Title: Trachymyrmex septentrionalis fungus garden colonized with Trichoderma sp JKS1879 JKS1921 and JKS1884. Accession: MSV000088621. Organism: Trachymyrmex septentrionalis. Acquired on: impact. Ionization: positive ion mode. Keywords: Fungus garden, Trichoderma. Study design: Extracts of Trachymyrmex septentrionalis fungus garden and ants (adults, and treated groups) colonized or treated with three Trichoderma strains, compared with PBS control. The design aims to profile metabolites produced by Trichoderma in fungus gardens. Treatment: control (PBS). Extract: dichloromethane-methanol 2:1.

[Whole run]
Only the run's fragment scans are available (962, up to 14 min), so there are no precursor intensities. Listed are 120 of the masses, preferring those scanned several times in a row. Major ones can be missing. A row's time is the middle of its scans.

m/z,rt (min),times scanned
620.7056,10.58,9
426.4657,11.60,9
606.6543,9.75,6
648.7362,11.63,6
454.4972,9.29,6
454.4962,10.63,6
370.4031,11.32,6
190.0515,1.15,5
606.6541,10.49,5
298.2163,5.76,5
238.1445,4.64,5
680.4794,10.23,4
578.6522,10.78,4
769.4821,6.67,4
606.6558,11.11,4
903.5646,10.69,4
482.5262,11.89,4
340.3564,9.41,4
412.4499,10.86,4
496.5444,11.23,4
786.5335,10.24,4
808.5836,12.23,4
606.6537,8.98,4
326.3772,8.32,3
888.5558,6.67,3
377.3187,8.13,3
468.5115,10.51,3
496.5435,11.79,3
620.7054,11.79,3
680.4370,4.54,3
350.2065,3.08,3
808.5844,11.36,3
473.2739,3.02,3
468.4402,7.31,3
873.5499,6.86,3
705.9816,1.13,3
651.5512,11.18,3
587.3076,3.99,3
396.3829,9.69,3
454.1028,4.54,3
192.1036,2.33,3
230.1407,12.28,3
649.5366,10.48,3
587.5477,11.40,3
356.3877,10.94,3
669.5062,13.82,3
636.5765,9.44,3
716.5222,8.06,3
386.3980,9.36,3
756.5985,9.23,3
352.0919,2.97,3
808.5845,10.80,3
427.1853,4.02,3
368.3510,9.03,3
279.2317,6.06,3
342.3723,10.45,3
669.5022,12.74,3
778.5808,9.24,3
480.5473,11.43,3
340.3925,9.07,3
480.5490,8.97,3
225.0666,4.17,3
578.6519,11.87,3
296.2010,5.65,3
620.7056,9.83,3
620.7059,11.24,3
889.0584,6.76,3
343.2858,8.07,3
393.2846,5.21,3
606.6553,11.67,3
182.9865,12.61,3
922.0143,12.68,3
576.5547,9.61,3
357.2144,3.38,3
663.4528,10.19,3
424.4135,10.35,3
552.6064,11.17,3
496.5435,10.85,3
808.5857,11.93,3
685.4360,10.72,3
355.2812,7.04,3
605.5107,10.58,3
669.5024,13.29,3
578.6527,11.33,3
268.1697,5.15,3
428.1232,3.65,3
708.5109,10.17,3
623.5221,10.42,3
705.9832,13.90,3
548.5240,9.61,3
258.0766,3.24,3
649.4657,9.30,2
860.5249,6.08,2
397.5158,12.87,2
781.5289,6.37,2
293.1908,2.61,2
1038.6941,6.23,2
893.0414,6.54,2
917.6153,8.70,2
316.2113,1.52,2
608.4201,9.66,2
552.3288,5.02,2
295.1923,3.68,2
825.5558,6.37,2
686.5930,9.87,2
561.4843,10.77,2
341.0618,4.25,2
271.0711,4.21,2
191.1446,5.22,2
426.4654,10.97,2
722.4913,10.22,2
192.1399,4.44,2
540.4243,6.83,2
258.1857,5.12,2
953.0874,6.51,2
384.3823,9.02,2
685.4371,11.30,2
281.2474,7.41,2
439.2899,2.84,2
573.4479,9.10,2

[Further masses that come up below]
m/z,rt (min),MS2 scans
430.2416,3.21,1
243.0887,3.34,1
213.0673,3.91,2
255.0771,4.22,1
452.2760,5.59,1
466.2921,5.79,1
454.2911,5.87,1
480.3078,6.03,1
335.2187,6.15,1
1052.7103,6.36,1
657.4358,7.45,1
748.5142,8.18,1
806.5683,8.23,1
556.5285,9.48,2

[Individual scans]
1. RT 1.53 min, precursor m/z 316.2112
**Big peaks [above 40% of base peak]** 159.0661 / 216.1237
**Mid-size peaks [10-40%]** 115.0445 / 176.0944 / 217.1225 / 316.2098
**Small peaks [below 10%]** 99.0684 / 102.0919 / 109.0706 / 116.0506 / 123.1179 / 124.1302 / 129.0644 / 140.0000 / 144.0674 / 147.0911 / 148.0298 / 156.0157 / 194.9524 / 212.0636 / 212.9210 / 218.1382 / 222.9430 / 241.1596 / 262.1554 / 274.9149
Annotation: Tentatively COC(=O)CCC(=O)OCCN1C(C)(C)CC(O)CC1(C)C (C16H29NO5, [M+H]+). Confidence 0.58.
Candidates for C16H29NO5 [M+H]+, with the chance of each: COC(=O)CCC(=O)OCCN1C(C)(C)CC(O)CC1(C)C 0.58; not listed 0.42
Fragment ions: 102.0919 C5H12NO+; 123.1179 C9H15+; 144.0674 C6H10NO3+; 159.0661 C7H11O4+; 216.1237 C10H18NO4+; 217.1225 C14H17O2+; 218.1382 C10H20NO4+ (loss of C6H10O)

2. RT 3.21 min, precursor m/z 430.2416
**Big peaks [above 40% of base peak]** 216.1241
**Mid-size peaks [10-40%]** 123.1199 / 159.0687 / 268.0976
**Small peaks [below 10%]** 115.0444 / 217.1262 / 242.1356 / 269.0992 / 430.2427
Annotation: Tentatively COC(=O)CCC(=O)OCCN1C(C)(C)CC(OC(=O)CCC(=O)OC)CC1(C)C (C21H35NO8, [M+H]+). Confidence 0.66.
Candidates for C21H35NO8 [M+H]+, with the chance of each: COC(=O)CCC(=O)OCCN1C(C)(C)CC(OC(=O)CCC(=O)OC)CC1(C)C 0.66; not listed 0.34
Fragment ions: 159.0687 C10H9NO+•; 216.1241 C10H18NO4+; 268.0976 C13H16O6+•; 430.2427 C21H36NO8+ (precursor)

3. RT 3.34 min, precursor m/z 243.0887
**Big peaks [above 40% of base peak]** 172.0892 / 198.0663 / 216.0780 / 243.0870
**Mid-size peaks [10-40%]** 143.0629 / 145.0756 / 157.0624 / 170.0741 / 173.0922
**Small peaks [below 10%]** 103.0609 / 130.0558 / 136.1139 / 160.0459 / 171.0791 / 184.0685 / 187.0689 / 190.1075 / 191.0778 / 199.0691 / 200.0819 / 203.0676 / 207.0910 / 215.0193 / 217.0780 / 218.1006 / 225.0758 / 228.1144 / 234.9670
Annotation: Likely lumichrome, Cc1cc2nc3[nH]c(=O)[nH]c(=O)c3nc2cc1C (C12H10N4O2, [M+H]+). Confidence 0.85. Likely class: Pteridines and derivatives.
Candidates for C12H10N4O2 [M+H]+, with the chance of each: lumichrome, Cc1cc2nc3[nH]c(=O)[nH]c(=O)c3nc2cc1C 0.85; not listed 0.15
Fragment ions: 145.0756 C9H9N2+ (loss of C3H2N2O2); 172.0892 C10H10N3+ (loss of C2HNO2); 198.0663 C11H8N3O+ (loss of CH3NO); 200.0819 C11H10N3O+ (loss of HNCO); 216.0780 C11H10N3O2+ (loss of HCN); 243.0870 C12H11N4O2+ (precursor)

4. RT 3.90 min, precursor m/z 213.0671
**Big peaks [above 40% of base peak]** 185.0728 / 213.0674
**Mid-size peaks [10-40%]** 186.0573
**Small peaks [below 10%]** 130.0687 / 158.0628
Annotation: Putatively 2-Amino-3H-phenoxazin-3-one (C12H8N2O2, [M+H]+): Nc1cc2nc3ccccc3oc-2cc1=O. (Organoheterocyclic compounds > Benzoxazines).
Fragment ions: 185.0728 C11H9N2O+ (loss of CO); 186.0573 C11H8NO2+ (loss of HCN); 213.0674 C12H9N2O2+ (precursor)

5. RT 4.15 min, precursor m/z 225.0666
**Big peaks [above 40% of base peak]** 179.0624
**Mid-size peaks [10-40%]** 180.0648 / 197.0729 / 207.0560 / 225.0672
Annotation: C13H8N2O2, seen as [M+H]+; assigned to phenazine-1-carboxylic acid, O=C(O)c1cccc2nc3ccccc3nc12. Confidence 0.95. Likely class: Diazanaphthalenes.
Candidates for C13H8N2O2 [M+H]+, with the chance of each: phenazine-1-carboxylic acid, O=C(O)c1cccc2nc3ccccc3nc12 0.95; not listed 0.05
Fragment ions: 179.0624 C12H7N2+ (loss of CH2O2); 197.0729 C12H9N2O+ (loss of CO); 207.0560 C13H7N2O+ (loss of H2O); 225.0672 C13H9N2O2+ (precursor)

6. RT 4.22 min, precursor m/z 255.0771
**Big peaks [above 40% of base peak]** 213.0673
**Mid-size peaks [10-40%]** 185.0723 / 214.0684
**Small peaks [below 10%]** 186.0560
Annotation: Tentatively N-Acetylquestiomycin A, CC(=O)Nc1cc2nc3ccccc3oc-2cc1=O (C14H10N2O3, [M+H]+). Confidence 0.51. Likely class: Benzoxazines.
Candidates for C14H10N2O3 [M+H]+, with the chance of each: N-Acetylquestiomycin A, CC(=O)Nc1cc2nc3ccccc3oc-2cc1=O 0.51; not listed 0.49
Fragment ions: 185.0723 C11H9N2O+ (loss of C3H2O2); 186.0560 C11H8NO2+ (loss of C3H3NO); 213.0673 C12H9N2O2+ (loss of C2H2O)

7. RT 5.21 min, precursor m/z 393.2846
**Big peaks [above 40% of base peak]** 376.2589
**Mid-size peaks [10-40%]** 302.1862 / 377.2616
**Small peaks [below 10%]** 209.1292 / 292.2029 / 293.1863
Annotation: Tentatively CC(C)(C)C(=O)Nc1cc(NC(=O)C(C)(C)C)cc(NC(=O)C(C)(C)C)c1 (C21H33N3O3, [M+NH4]+). Confidence 0.67. Likely class: Benzene and substituted derivatives.
Candidates for C21H33N3O3 [M+NH4]+, with the chance of each: CC(C)(C)C(=O)Nc1cc(NC(=O)C(C)(C)C)cc(NC(=O)C(C)(C)C)c1 0.67; N-[3,5-bis(2-methylbutanoylamino)phenyl]-2-methylbutanamide, CCC(C)C(=O)Nc1cc(NC(=O)C(C)CC)cc(NC(=O)C(C)CC)c1 0.05; not listed 0.28
Fragment ions: 209.1292 C11H17N2O2+; 292.2029 C16H26N3O2+; 293.1863 C16H25N2O3+; 376.2589 C21H34N3O3+ (loss of NH3)

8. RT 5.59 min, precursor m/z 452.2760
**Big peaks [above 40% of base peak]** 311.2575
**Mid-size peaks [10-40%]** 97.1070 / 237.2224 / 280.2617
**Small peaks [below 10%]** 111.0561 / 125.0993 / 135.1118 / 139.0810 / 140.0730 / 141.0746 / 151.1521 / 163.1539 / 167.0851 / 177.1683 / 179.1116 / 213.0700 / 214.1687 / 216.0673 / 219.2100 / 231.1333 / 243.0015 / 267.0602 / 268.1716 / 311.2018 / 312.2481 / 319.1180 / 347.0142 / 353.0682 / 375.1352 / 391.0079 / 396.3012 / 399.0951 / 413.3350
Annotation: Lipid: LPE 16:1 (C21H42NO7P, [M+H]+).
Fragment ions: 237.2224 C16H29O+; 311.2018 C14H32O5P+; 311.2575 C19H35O3+

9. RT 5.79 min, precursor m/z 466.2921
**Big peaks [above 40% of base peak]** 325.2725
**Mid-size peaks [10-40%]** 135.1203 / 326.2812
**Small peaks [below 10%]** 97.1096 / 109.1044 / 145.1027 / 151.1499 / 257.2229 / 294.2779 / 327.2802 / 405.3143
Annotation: Level 3: LPE 17:1 | C22H44NO7P | [M+H]+.
Fragment ions: 145.1027 C11H13+; 151.1499 C11H19+

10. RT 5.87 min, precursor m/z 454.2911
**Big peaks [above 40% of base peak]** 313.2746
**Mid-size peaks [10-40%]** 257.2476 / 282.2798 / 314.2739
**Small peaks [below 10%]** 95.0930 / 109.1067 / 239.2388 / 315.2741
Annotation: [M+H]+ of LPE 16:0, C21H44NO7P (rule-based lipid annotation).
Fragment ions: 239.2388 C16H31O+; 257.2476 C16H33O2+; 282.2798 C18H36NO+; 313.2746 C19H37O3+

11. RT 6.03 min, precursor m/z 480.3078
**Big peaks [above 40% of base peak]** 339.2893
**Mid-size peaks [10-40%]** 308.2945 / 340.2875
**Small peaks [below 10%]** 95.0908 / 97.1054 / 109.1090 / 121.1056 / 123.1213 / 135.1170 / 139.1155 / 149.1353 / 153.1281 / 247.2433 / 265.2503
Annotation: Lipid: LPE 18:1 (C23H46NO7P, [M+H]+).
Fragment ions: 135.1170 C10H15+; 153.1281 C10H17O+; 247.2433 C18H31+; 308.2945 C20H38NO+; 339.2893 C21H39O3+; 340.2875 C20H38NO3+

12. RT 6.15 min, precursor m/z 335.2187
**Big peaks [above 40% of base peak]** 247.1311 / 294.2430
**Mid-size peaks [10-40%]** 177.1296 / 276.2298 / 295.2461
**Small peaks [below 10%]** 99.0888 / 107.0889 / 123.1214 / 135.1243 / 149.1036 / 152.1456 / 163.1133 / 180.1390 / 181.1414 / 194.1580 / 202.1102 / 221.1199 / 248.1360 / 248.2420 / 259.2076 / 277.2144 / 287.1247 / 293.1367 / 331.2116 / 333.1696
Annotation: Tentatively the lipid FA 18:2;O2 (C18H32O4, [M+Na]+). Confidence 0.51.
Fragment ions: 163.1133 C11H15O+; 177.1296 C12H17O+; 247.1311 C13H20NaO3+ (loss of C5H12O); 259.2076 C18H27O+; 277.2144 C16H30NaO2+ (loss of C2H2O2)

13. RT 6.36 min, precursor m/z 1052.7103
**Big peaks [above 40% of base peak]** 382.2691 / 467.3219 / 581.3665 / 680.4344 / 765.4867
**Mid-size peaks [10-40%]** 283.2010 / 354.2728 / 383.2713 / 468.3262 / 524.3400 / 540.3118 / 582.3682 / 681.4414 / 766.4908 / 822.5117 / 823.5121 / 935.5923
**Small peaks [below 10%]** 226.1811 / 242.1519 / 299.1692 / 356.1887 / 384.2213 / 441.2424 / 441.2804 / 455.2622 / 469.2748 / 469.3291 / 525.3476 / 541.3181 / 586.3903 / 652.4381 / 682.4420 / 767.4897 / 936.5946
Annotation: Tentatively CCCCCCCC(=O)NC(C)(CC)C(=O)NCC(=O)NC(C(=O)NC(C)(C)C(=O)NCC(=O)NCC(=O)NC(C(=O)NC(C)(C)C(=O)NCC(=O)NC(C(=O)NC(CO)CC(C)C)C(C)CC)C(C)C)C(C)C or a related isomer (C51H93N11O12, [M+H]+). Confidence 0.52. Likely class: Polypeptides.
Candidates for C51H93N11O12 [M+H]+, with the chance of each: CCCCCCCC(=O)NC(C)(CC)C(=O)NCC(=O)NC(C(=O)NC(C)(C)C(=O)NCC(=O)NCC(=O)NC(C(=O)NC(C)(C)C(=O)NCC(=O)NC(C(=O)NC(CO)CC(C)C)C(C)CC)C(C)C)C(C)C 0.31; Hypocrin NPDG G, CCCCCCCC(=O)NC(C)(C)C(=O)NCC(=O)NC(CC(C)C)C(=O)NC(C)(C)C(=O)NCC(=O)NCC(=O)NC(C(=O)NC(C)(C)C(=O)NCC(=O)NC(C(=O)NC(CO)CC(C)C)C(C)CC)C(C)C 0.04; not listed 0.65
Fragment ions: 226.1811 C13H24NO2+; 242.1519 C11H20N3O3+

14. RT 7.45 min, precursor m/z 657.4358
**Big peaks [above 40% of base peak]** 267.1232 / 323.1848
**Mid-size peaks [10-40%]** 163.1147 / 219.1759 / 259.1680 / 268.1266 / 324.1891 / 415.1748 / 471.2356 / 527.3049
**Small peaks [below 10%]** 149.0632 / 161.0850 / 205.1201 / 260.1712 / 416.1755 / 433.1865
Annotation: Tentatively CC(C)(C)c1cc(CCC(=O)OCC(CO)(CO)COC(=O)CCc2cc(C(C)(C)C)c(O)c(C(C)(C)C)c2)cc(C(C)(C)C)c1O (C39H60O8, [M+H]+). Confidence 0.64. Likely class: Benzene and substituted derivatives.
Candidates for C39H60O8 [M+H]+, with the chance of each: CC(C)(C)c1cc(CCC(=O)OCC(CO)(CO)COC(=O)CCc2cc(C(C)(C)C)c(O)c(C(C)(C)C)c2)cc(C(C)(C)C)c1O 0.64; CC(C)(C)c1cc(CCC(=O)OCC(C)(COC(=O)CCc2cc(C(C)(C)C)c(O)c(C(C)(C)C)c2)C(O)O)cc(C(C)(C)C)c1O 0.07; not listed 0.29
Fragment ions: 219.1759 C15H23O+; 267.1232 C14H19O5+; 323.1848 C18H27O5+; 415.1748 C23H27O7+; 433.1865 C23H29O8+; 527.3049 C31H43O7+

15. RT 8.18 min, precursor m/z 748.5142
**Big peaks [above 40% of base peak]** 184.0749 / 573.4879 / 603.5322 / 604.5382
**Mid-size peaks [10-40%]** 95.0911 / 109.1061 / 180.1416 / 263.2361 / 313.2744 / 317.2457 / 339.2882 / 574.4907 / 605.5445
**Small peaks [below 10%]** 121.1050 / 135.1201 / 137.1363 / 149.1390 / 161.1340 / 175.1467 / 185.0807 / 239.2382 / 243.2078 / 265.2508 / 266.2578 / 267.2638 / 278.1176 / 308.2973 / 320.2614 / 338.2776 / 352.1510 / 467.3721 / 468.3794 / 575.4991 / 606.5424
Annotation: Tentatively the lipid PS 33:1 (C39H74NO10P, [M+H]+).

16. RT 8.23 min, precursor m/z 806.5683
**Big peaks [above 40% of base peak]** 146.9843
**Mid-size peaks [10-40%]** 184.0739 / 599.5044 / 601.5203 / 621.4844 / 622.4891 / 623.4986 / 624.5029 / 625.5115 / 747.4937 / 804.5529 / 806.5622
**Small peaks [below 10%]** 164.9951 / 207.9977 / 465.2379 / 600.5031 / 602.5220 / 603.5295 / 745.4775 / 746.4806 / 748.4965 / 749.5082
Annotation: Tentatively the lipid PC 38:6 (C46H80NO8P, [M+H]+). A better scan would help confirm this. Confidence 0.54.
Fragment ions: 146.9843 C4H4O4P+; 164.9951 C4H6O5P+; 184.0739 C5H15NO4P+; 599.5044 C39H67O4+; 600.5031 C38H66NO4+; 601.5203 C39H69O4+; 621.4844 C34H70O7P+

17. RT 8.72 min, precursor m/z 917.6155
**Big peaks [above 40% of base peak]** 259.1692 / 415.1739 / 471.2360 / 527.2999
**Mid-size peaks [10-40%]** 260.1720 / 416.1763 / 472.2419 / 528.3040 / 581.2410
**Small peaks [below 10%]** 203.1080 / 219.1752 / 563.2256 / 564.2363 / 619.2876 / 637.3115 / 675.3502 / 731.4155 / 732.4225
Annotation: Likely CC(C)(C)c1cc(CCC(=O)OCC(CO)(COC(=O)CCc2cc(C(C)(C)C)c(O)c(C(C)(C)C)c2)COC(=O)CCc2cc(C(C)(C)C)c(O)c(C(C)(C)C)c2)cc(C(C)(C)C)c1O (C56H84O10, [M+H]+). Confidence 0.73.
Candidates for C56H84O10 [M+H]+, with the chance of each: CC(C)(C)c1cc(CCC(=O)OCC(CO)(COC(=O)CCc2cc(C(C)(C)C)c(O)c(C(C)(C)C)c2)COC(=O)CCc2cc(C(C)(C)C)c(O)c(C(C)(C)C)c2)cc(C(C)(C)C)c1O 0.73; not listed 0.27
Fragment ions: 203.1080 C13H15O2+; 219.1752 C15H23O+ (piece *Cc1cc(C(C)(C)C)c(O)c(C(C)(C)C)c1); 259.1692 C17H23O2+; 415.1739 C30H23O2+; 471.2360 C34H31O2+; 527.2999 C31H43O7+; 581.2410 C32H37O10+; 731.4155 C44H59O9+

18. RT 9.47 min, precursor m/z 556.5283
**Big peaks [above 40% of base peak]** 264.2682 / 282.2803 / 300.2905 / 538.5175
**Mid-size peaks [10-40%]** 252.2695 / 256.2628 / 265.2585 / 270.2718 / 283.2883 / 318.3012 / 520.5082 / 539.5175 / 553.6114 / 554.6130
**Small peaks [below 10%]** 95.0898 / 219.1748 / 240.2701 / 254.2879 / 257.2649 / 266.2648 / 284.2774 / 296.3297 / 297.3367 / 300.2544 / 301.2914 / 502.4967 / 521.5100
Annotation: Likely the lipid Cer 34:0;O3 (C34H69NO4, [M+H]+). Confidence 0.77.
Fragment ions: 219.1748 C15H23O+; 240.2701 C16H34N+; 252.2695 C17H34N+; 264.2682 C18H34N+; 282.2803 C18H36NO+; 300.2544 C17H34NO3+; 300.2905 C18H38NO2+; 318.3012 C18H40NO3+; 520.5082 C34H66NO2+ (loss of 2 H2O)

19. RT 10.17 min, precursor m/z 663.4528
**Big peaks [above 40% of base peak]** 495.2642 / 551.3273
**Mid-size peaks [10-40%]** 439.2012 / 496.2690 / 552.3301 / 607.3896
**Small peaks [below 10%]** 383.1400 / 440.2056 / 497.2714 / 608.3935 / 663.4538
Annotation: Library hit: Tris(2,4-di-tert-butylphenyl)phosphate; C42H63O4P; [M+H]+; CC(C)(C)c1ccc(OP(=O)(Oc2ccc(C(C)(C)C)cc2C(C)(C)C)Oc2ccc(C(C)(C)C)cc2C(C)(C)C)c(C(C)(C)C)c1. (Organic acids and derivatives > Organic phosphoric acids and derivatives).
Fragment ions: 383.1400 C22H24O4P+; 551.3273 C34H48O4P+; 607.3896 C38H56O4P+ (loss of C4H8); 663.4538 C42H64O4P+ (precursor)

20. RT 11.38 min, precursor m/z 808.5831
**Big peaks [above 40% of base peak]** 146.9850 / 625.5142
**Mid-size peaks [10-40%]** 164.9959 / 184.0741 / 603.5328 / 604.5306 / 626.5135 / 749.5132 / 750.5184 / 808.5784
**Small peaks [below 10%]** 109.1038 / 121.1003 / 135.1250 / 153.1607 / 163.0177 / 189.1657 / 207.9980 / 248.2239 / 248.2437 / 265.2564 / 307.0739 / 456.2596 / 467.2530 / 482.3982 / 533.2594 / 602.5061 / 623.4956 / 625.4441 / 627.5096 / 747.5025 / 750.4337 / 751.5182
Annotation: Likely the lipid PC 38:5 (C46H82NO8P, [M+H]+). Confidence 0.76.
Fragment ions: 146.9850 C4H4O4P+; 164.9959 C4H6O5P+; 184.0741 C5H15NO4P+; 189.1657 C14H21+; 248.2239 C13H30NO3+; 307.0739 C15H16O5P+; 749.5132 C43H74O8P+ (loss of C3H9N); 750.5184 C43H75O8P+•

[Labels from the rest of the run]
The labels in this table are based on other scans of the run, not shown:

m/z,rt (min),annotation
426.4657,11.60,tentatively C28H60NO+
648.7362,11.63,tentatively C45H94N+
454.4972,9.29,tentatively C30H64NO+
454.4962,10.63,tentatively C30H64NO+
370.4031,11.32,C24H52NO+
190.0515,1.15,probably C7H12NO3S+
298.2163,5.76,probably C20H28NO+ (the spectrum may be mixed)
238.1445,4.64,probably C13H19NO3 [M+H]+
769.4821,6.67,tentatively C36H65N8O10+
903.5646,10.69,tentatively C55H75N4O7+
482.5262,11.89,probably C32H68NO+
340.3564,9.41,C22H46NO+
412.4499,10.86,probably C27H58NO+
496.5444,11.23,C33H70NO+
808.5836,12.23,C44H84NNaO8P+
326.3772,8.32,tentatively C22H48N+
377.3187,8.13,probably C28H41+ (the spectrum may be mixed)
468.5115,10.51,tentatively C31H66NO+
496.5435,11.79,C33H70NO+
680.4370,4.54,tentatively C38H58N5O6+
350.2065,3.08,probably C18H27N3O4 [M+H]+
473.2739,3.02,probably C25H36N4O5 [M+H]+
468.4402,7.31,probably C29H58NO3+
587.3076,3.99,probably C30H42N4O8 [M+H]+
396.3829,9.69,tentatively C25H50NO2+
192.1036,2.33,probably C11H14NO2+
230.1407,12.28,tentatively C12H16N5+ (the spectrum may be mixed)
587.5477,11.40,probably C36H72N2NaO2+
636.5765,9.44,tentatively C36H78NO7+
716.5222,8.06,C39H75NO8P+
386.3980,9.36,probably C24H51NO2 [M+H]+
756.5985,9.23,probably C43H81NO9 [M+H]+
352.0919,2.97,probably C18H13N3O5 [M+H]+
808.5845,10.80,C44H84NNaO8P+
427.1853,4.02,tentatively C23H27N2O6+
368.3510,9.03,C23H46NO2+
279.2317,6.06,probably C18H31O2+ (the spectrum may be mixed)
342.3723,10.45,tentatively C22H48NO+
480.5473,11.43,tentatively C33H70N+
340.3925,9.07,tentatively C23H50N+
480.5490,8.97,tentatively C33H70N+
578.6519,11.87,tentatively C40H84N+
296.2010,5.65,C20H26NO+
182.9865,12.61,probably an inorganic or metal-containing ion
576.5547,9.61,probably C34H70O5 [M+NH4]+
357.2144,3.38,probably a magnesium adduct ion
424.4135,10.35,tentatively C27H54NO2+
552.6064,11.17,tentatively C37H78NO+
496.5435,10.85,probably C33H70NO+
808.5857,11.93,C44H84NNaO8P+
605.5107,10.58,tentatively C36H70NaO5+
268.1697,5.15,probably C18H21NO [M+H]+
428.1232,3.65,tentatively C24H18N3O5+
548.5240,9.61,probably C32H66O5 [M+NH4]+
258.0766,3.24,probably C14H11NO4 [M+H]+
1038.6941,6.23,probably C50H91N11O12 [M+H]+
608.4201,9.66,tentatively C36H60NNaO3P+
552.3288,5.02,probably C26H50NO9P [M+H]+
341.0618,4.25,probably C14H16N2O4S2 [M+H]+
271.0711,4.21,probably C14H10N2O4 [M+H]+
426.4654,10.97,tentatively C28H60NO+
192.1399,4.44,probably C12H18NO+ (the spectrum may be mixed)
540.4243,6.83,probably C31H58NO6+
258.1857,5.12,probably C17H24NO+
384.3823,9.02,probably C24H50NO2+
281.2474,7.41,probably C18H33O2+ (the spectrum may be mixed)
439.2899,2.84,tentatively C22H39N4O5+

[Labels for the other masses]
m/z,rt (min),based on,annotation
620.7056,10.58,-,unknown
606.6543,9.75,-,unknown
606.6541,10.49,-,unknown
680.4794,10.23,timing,"probably [M+NH4]+ of the molecule that gives 663.4528 (putatively Tris(2,4-di-tert-butylphenyl)phosphate), usually a lab contaminant"
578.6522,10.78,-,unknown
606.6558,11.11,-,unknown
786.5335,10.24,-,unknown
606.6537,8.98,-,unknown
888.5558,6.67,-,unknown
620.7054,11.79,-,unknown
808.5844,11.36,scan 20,"likely PC 38:5, C46H82NO8P [M+H]+"
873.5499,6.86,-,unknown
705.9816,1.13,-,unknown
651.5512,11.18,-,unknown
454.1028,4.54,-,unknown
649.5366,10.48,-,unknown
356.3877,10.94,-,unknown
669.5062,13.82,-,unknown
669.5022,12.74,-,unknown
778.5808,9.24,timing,probably [M+Na]+ of the molecule that gives 756.5985 (C43H81NO9)
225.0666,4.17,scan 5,"phenazine-1-carboxylic acid, C13H8N2O2 [M+H]+"
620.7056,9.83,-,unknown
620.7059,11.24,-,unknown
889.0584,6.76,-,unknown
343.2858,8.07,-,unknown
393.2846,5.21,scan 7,"tentatively CC(C)(C)C(=O)Nc1cc(NC(=O)C(C)(C)C)cc(NC(=O)C(C)(C)C)c1, C21H33N3O3 [M+NH4]+, usually a lab contaminant"
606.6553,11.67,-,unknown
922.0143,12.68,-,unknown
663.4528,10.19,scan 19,"putatively Tris(2,4-di-tert-butylphenyl)phosphate, C42H63O4P [M+H]+, usually a lab contaminant"
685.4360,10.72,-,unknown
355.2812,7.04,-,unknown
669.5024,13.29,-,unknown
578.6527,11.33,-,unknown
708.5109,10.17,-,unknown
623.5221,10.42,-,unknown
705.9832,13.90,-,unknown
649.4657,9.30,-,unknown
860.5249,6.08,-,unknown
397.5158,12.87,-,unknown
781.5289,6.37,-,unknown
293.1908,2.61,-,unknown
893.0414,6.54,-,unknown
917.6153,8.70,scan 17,"likely CC(C)(C)c1cc(CCC(=O)OCC(CO)(COC(=O)CCc2cc(C(C)(C)C)c(O)c(C(C)(C)C)c2)COC(=O)CCc2cc(C(C)(C)C)c(O)c(C(C)(C)C)c2)cc(C(C)(C)C)c1O, C56H84O10 [M+H]+, usually a lab contaminant"
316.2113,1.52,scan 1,"tentatively COC(=O)CCC(=O)OCCN1C(C)(C)CC(O)CC1(C)C, C16H29NO5 [M+H]+, usually a lab contaminant"
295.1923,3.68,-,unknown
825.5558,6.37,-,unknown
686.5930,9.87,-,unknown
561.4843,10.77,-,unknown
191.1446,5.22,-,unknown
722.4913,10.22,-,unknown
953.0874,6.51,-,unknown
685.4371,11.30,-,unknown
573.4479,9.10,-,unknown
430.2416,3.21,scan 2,"tentatively COC(=O)CCC(=O)OCCN1C(C)(C)CC(OC(=O)CCC(=O)OC)CC1(C)C, C21H35NO8 [M+H]+, usually a lab contaminant"
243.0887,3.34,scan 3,"likely lumichrome, C12H10N4O2 [M+H]+"
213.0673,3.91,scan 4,"putatively 2-Amino-3H-phenoxazin-3-one, C12H8N2O2 [M+H]+"
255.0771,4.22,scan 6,"tentatively N-Acetylquestiomycin A, C14H10N2O3 [M+H]+"
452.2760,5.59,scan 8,"LPE 16:1, C21H42NO7P [M+H]+"
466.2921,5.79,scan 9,"LPE 17:1, C22H44NO7P [M+H]+"
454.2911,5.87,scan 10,"LPE 16:0, C21H44NO7P [M+H]+"
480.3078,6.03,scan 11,"LPE 18:1, C23H46NO7P [M+H]+"
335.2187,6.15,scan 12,"tentatively FA 18:2;O2, C18H32O4 [M+Na]+"
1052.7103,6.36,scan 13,"tentatively CCCCCCCC(=O)NC(C)(CC)C(=O)NCC(=O)NC(C(=O)NC(C)(C)C(=O)NCC(=O)NCC(=O)NC(C(=O)NC(C)(C)C(=O)NCC(=O)NC(C(=O)NC(CO)CC(C)C)C(C)CC)C(C)C)C(C)C or an isomer, C51H93N11O12 [M+H]+"
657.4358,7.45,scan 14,"tentatively CC(C)(C)c1cc(CCC(=O)OCC(CO)(CO)COC(=O)CCc2cc(C(C)(C)C)c(O)c(C(C)(C)C)c2)cc(C(C)(C)C)c1O, C39H60O8 [M+H]+, usually a lab contaminant"
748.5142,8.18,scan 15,"tentatively PS 33:1, C39H74NO10P [M+H]+"
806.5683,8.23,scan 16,"tentatively PC 38:6, C46H80NO8P [M+H]+"
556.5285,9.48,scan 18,"likely Cer 34:0;O3, C34H69NO4 [M+H]+"

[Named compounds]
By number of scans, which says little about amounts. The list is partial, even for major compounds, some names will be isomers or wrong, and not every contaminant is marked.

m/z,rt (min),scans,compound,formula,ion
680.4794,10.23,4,"putatively Tris(2,4-di-tert-butylphenyl)phosphate, usually a lab contaminant",C42H63O4P,probably [M+NH4]+
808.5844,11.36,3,likely PC 38:5,C46H82NO8P,[M+H]+
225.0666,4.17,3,phenazine-1-carboxylic acid,C13H8N2O2,[M+H]+
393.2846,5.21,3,"tentatively CC(C)(C)C(=O)Nc1cc(NC(=O)C(C)(C)C)cc(NC(=O)C(C)(C)C)c1, usually a lab contaminant",C21H33N3O3,[M+NH4]+
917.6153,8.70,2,"likely CC(C)(C)c1cc(CCC(=O)OCC(CO)(COC(=O)CCc2cc(C(C)(C)C)c(O)c(C(C)(C)C)c2)COC(=O)CCc2cc(C(C)(C)C)c(O)c(C(C)(C)C)c2)cc(C(C)(C)C)c1O, usually a lab contaminant",C56H84O10,[M+H]+
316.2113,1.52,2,"tentatively COC(=O)CCC(=O)OCCN1C(C)(C)CC(O)CC1(C)C, usually a lab contaminant",C16H29NO5,[M+H]+
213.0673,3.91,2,putatively 2-Amino-3H-phenoxazin-3-one,C12H8N2O2,[M+H]+
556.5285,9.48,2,likely Cer 34:0;O3,C34H69NO4,[M+H]+
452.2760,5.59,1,LPE 16:1,C21H42NO7P,[M+H]+
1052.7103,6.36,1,tentatively CCCCCCCC(=O)NC(C)(CC)C(=O)NCC(=O)NC(C(=O)NC(C)(C)C(=O)NCC(=O)NCC(=O)NC(C(=O)NC(C)(C)C(=O)NCC(=O)NC(C(=O)NC(CO)CC(C)C)C(C)CC)C(C)C)C(C)C or an isomer,C51H93N11O12,[M+H]+
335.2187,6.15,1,tentatively FA 18:2;O2,C18H32O4,[M+Na]+
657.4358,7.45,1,"tentatively CC(C)(C)c1cc(CCC(=O)OCC(CO)(CO)COC(=O)CCc2cc(C(C)(C)C)c(O)c(C(C)(C)C)c2)cc(C(C)(C)C)c1O, usually a lab contaminant",C39H60O8,[M+H]+
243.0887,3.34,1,likely lumichrome,C12H10N4O2,[M+H]+
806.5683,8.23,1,tentatively PC 38:6,C46H80NO8P,[M+H]+
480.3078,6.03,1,LPE 18:1,C23H46NO7P,[M+H]+
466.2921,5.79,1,LPE 17:1,C22H44NO7P,[M+H]+
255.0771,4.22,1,tentatively N-Acetylquestiomycin A,C14H10N2O3,[M+H]+
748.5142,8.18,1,tentatively PS 33:1,C39H74NO10P,[M+H]+
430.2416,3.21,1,"tentatively COC(=O)CCC(=O)OCCN1C(C)(C)CC(OC(=O)CCC(=O)OC)CC1(C)C, usually a lab contaminant",C21H35NO8,[M+H]+
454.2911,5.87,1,LPE 16:0,C21H44NO7P,[M+H]+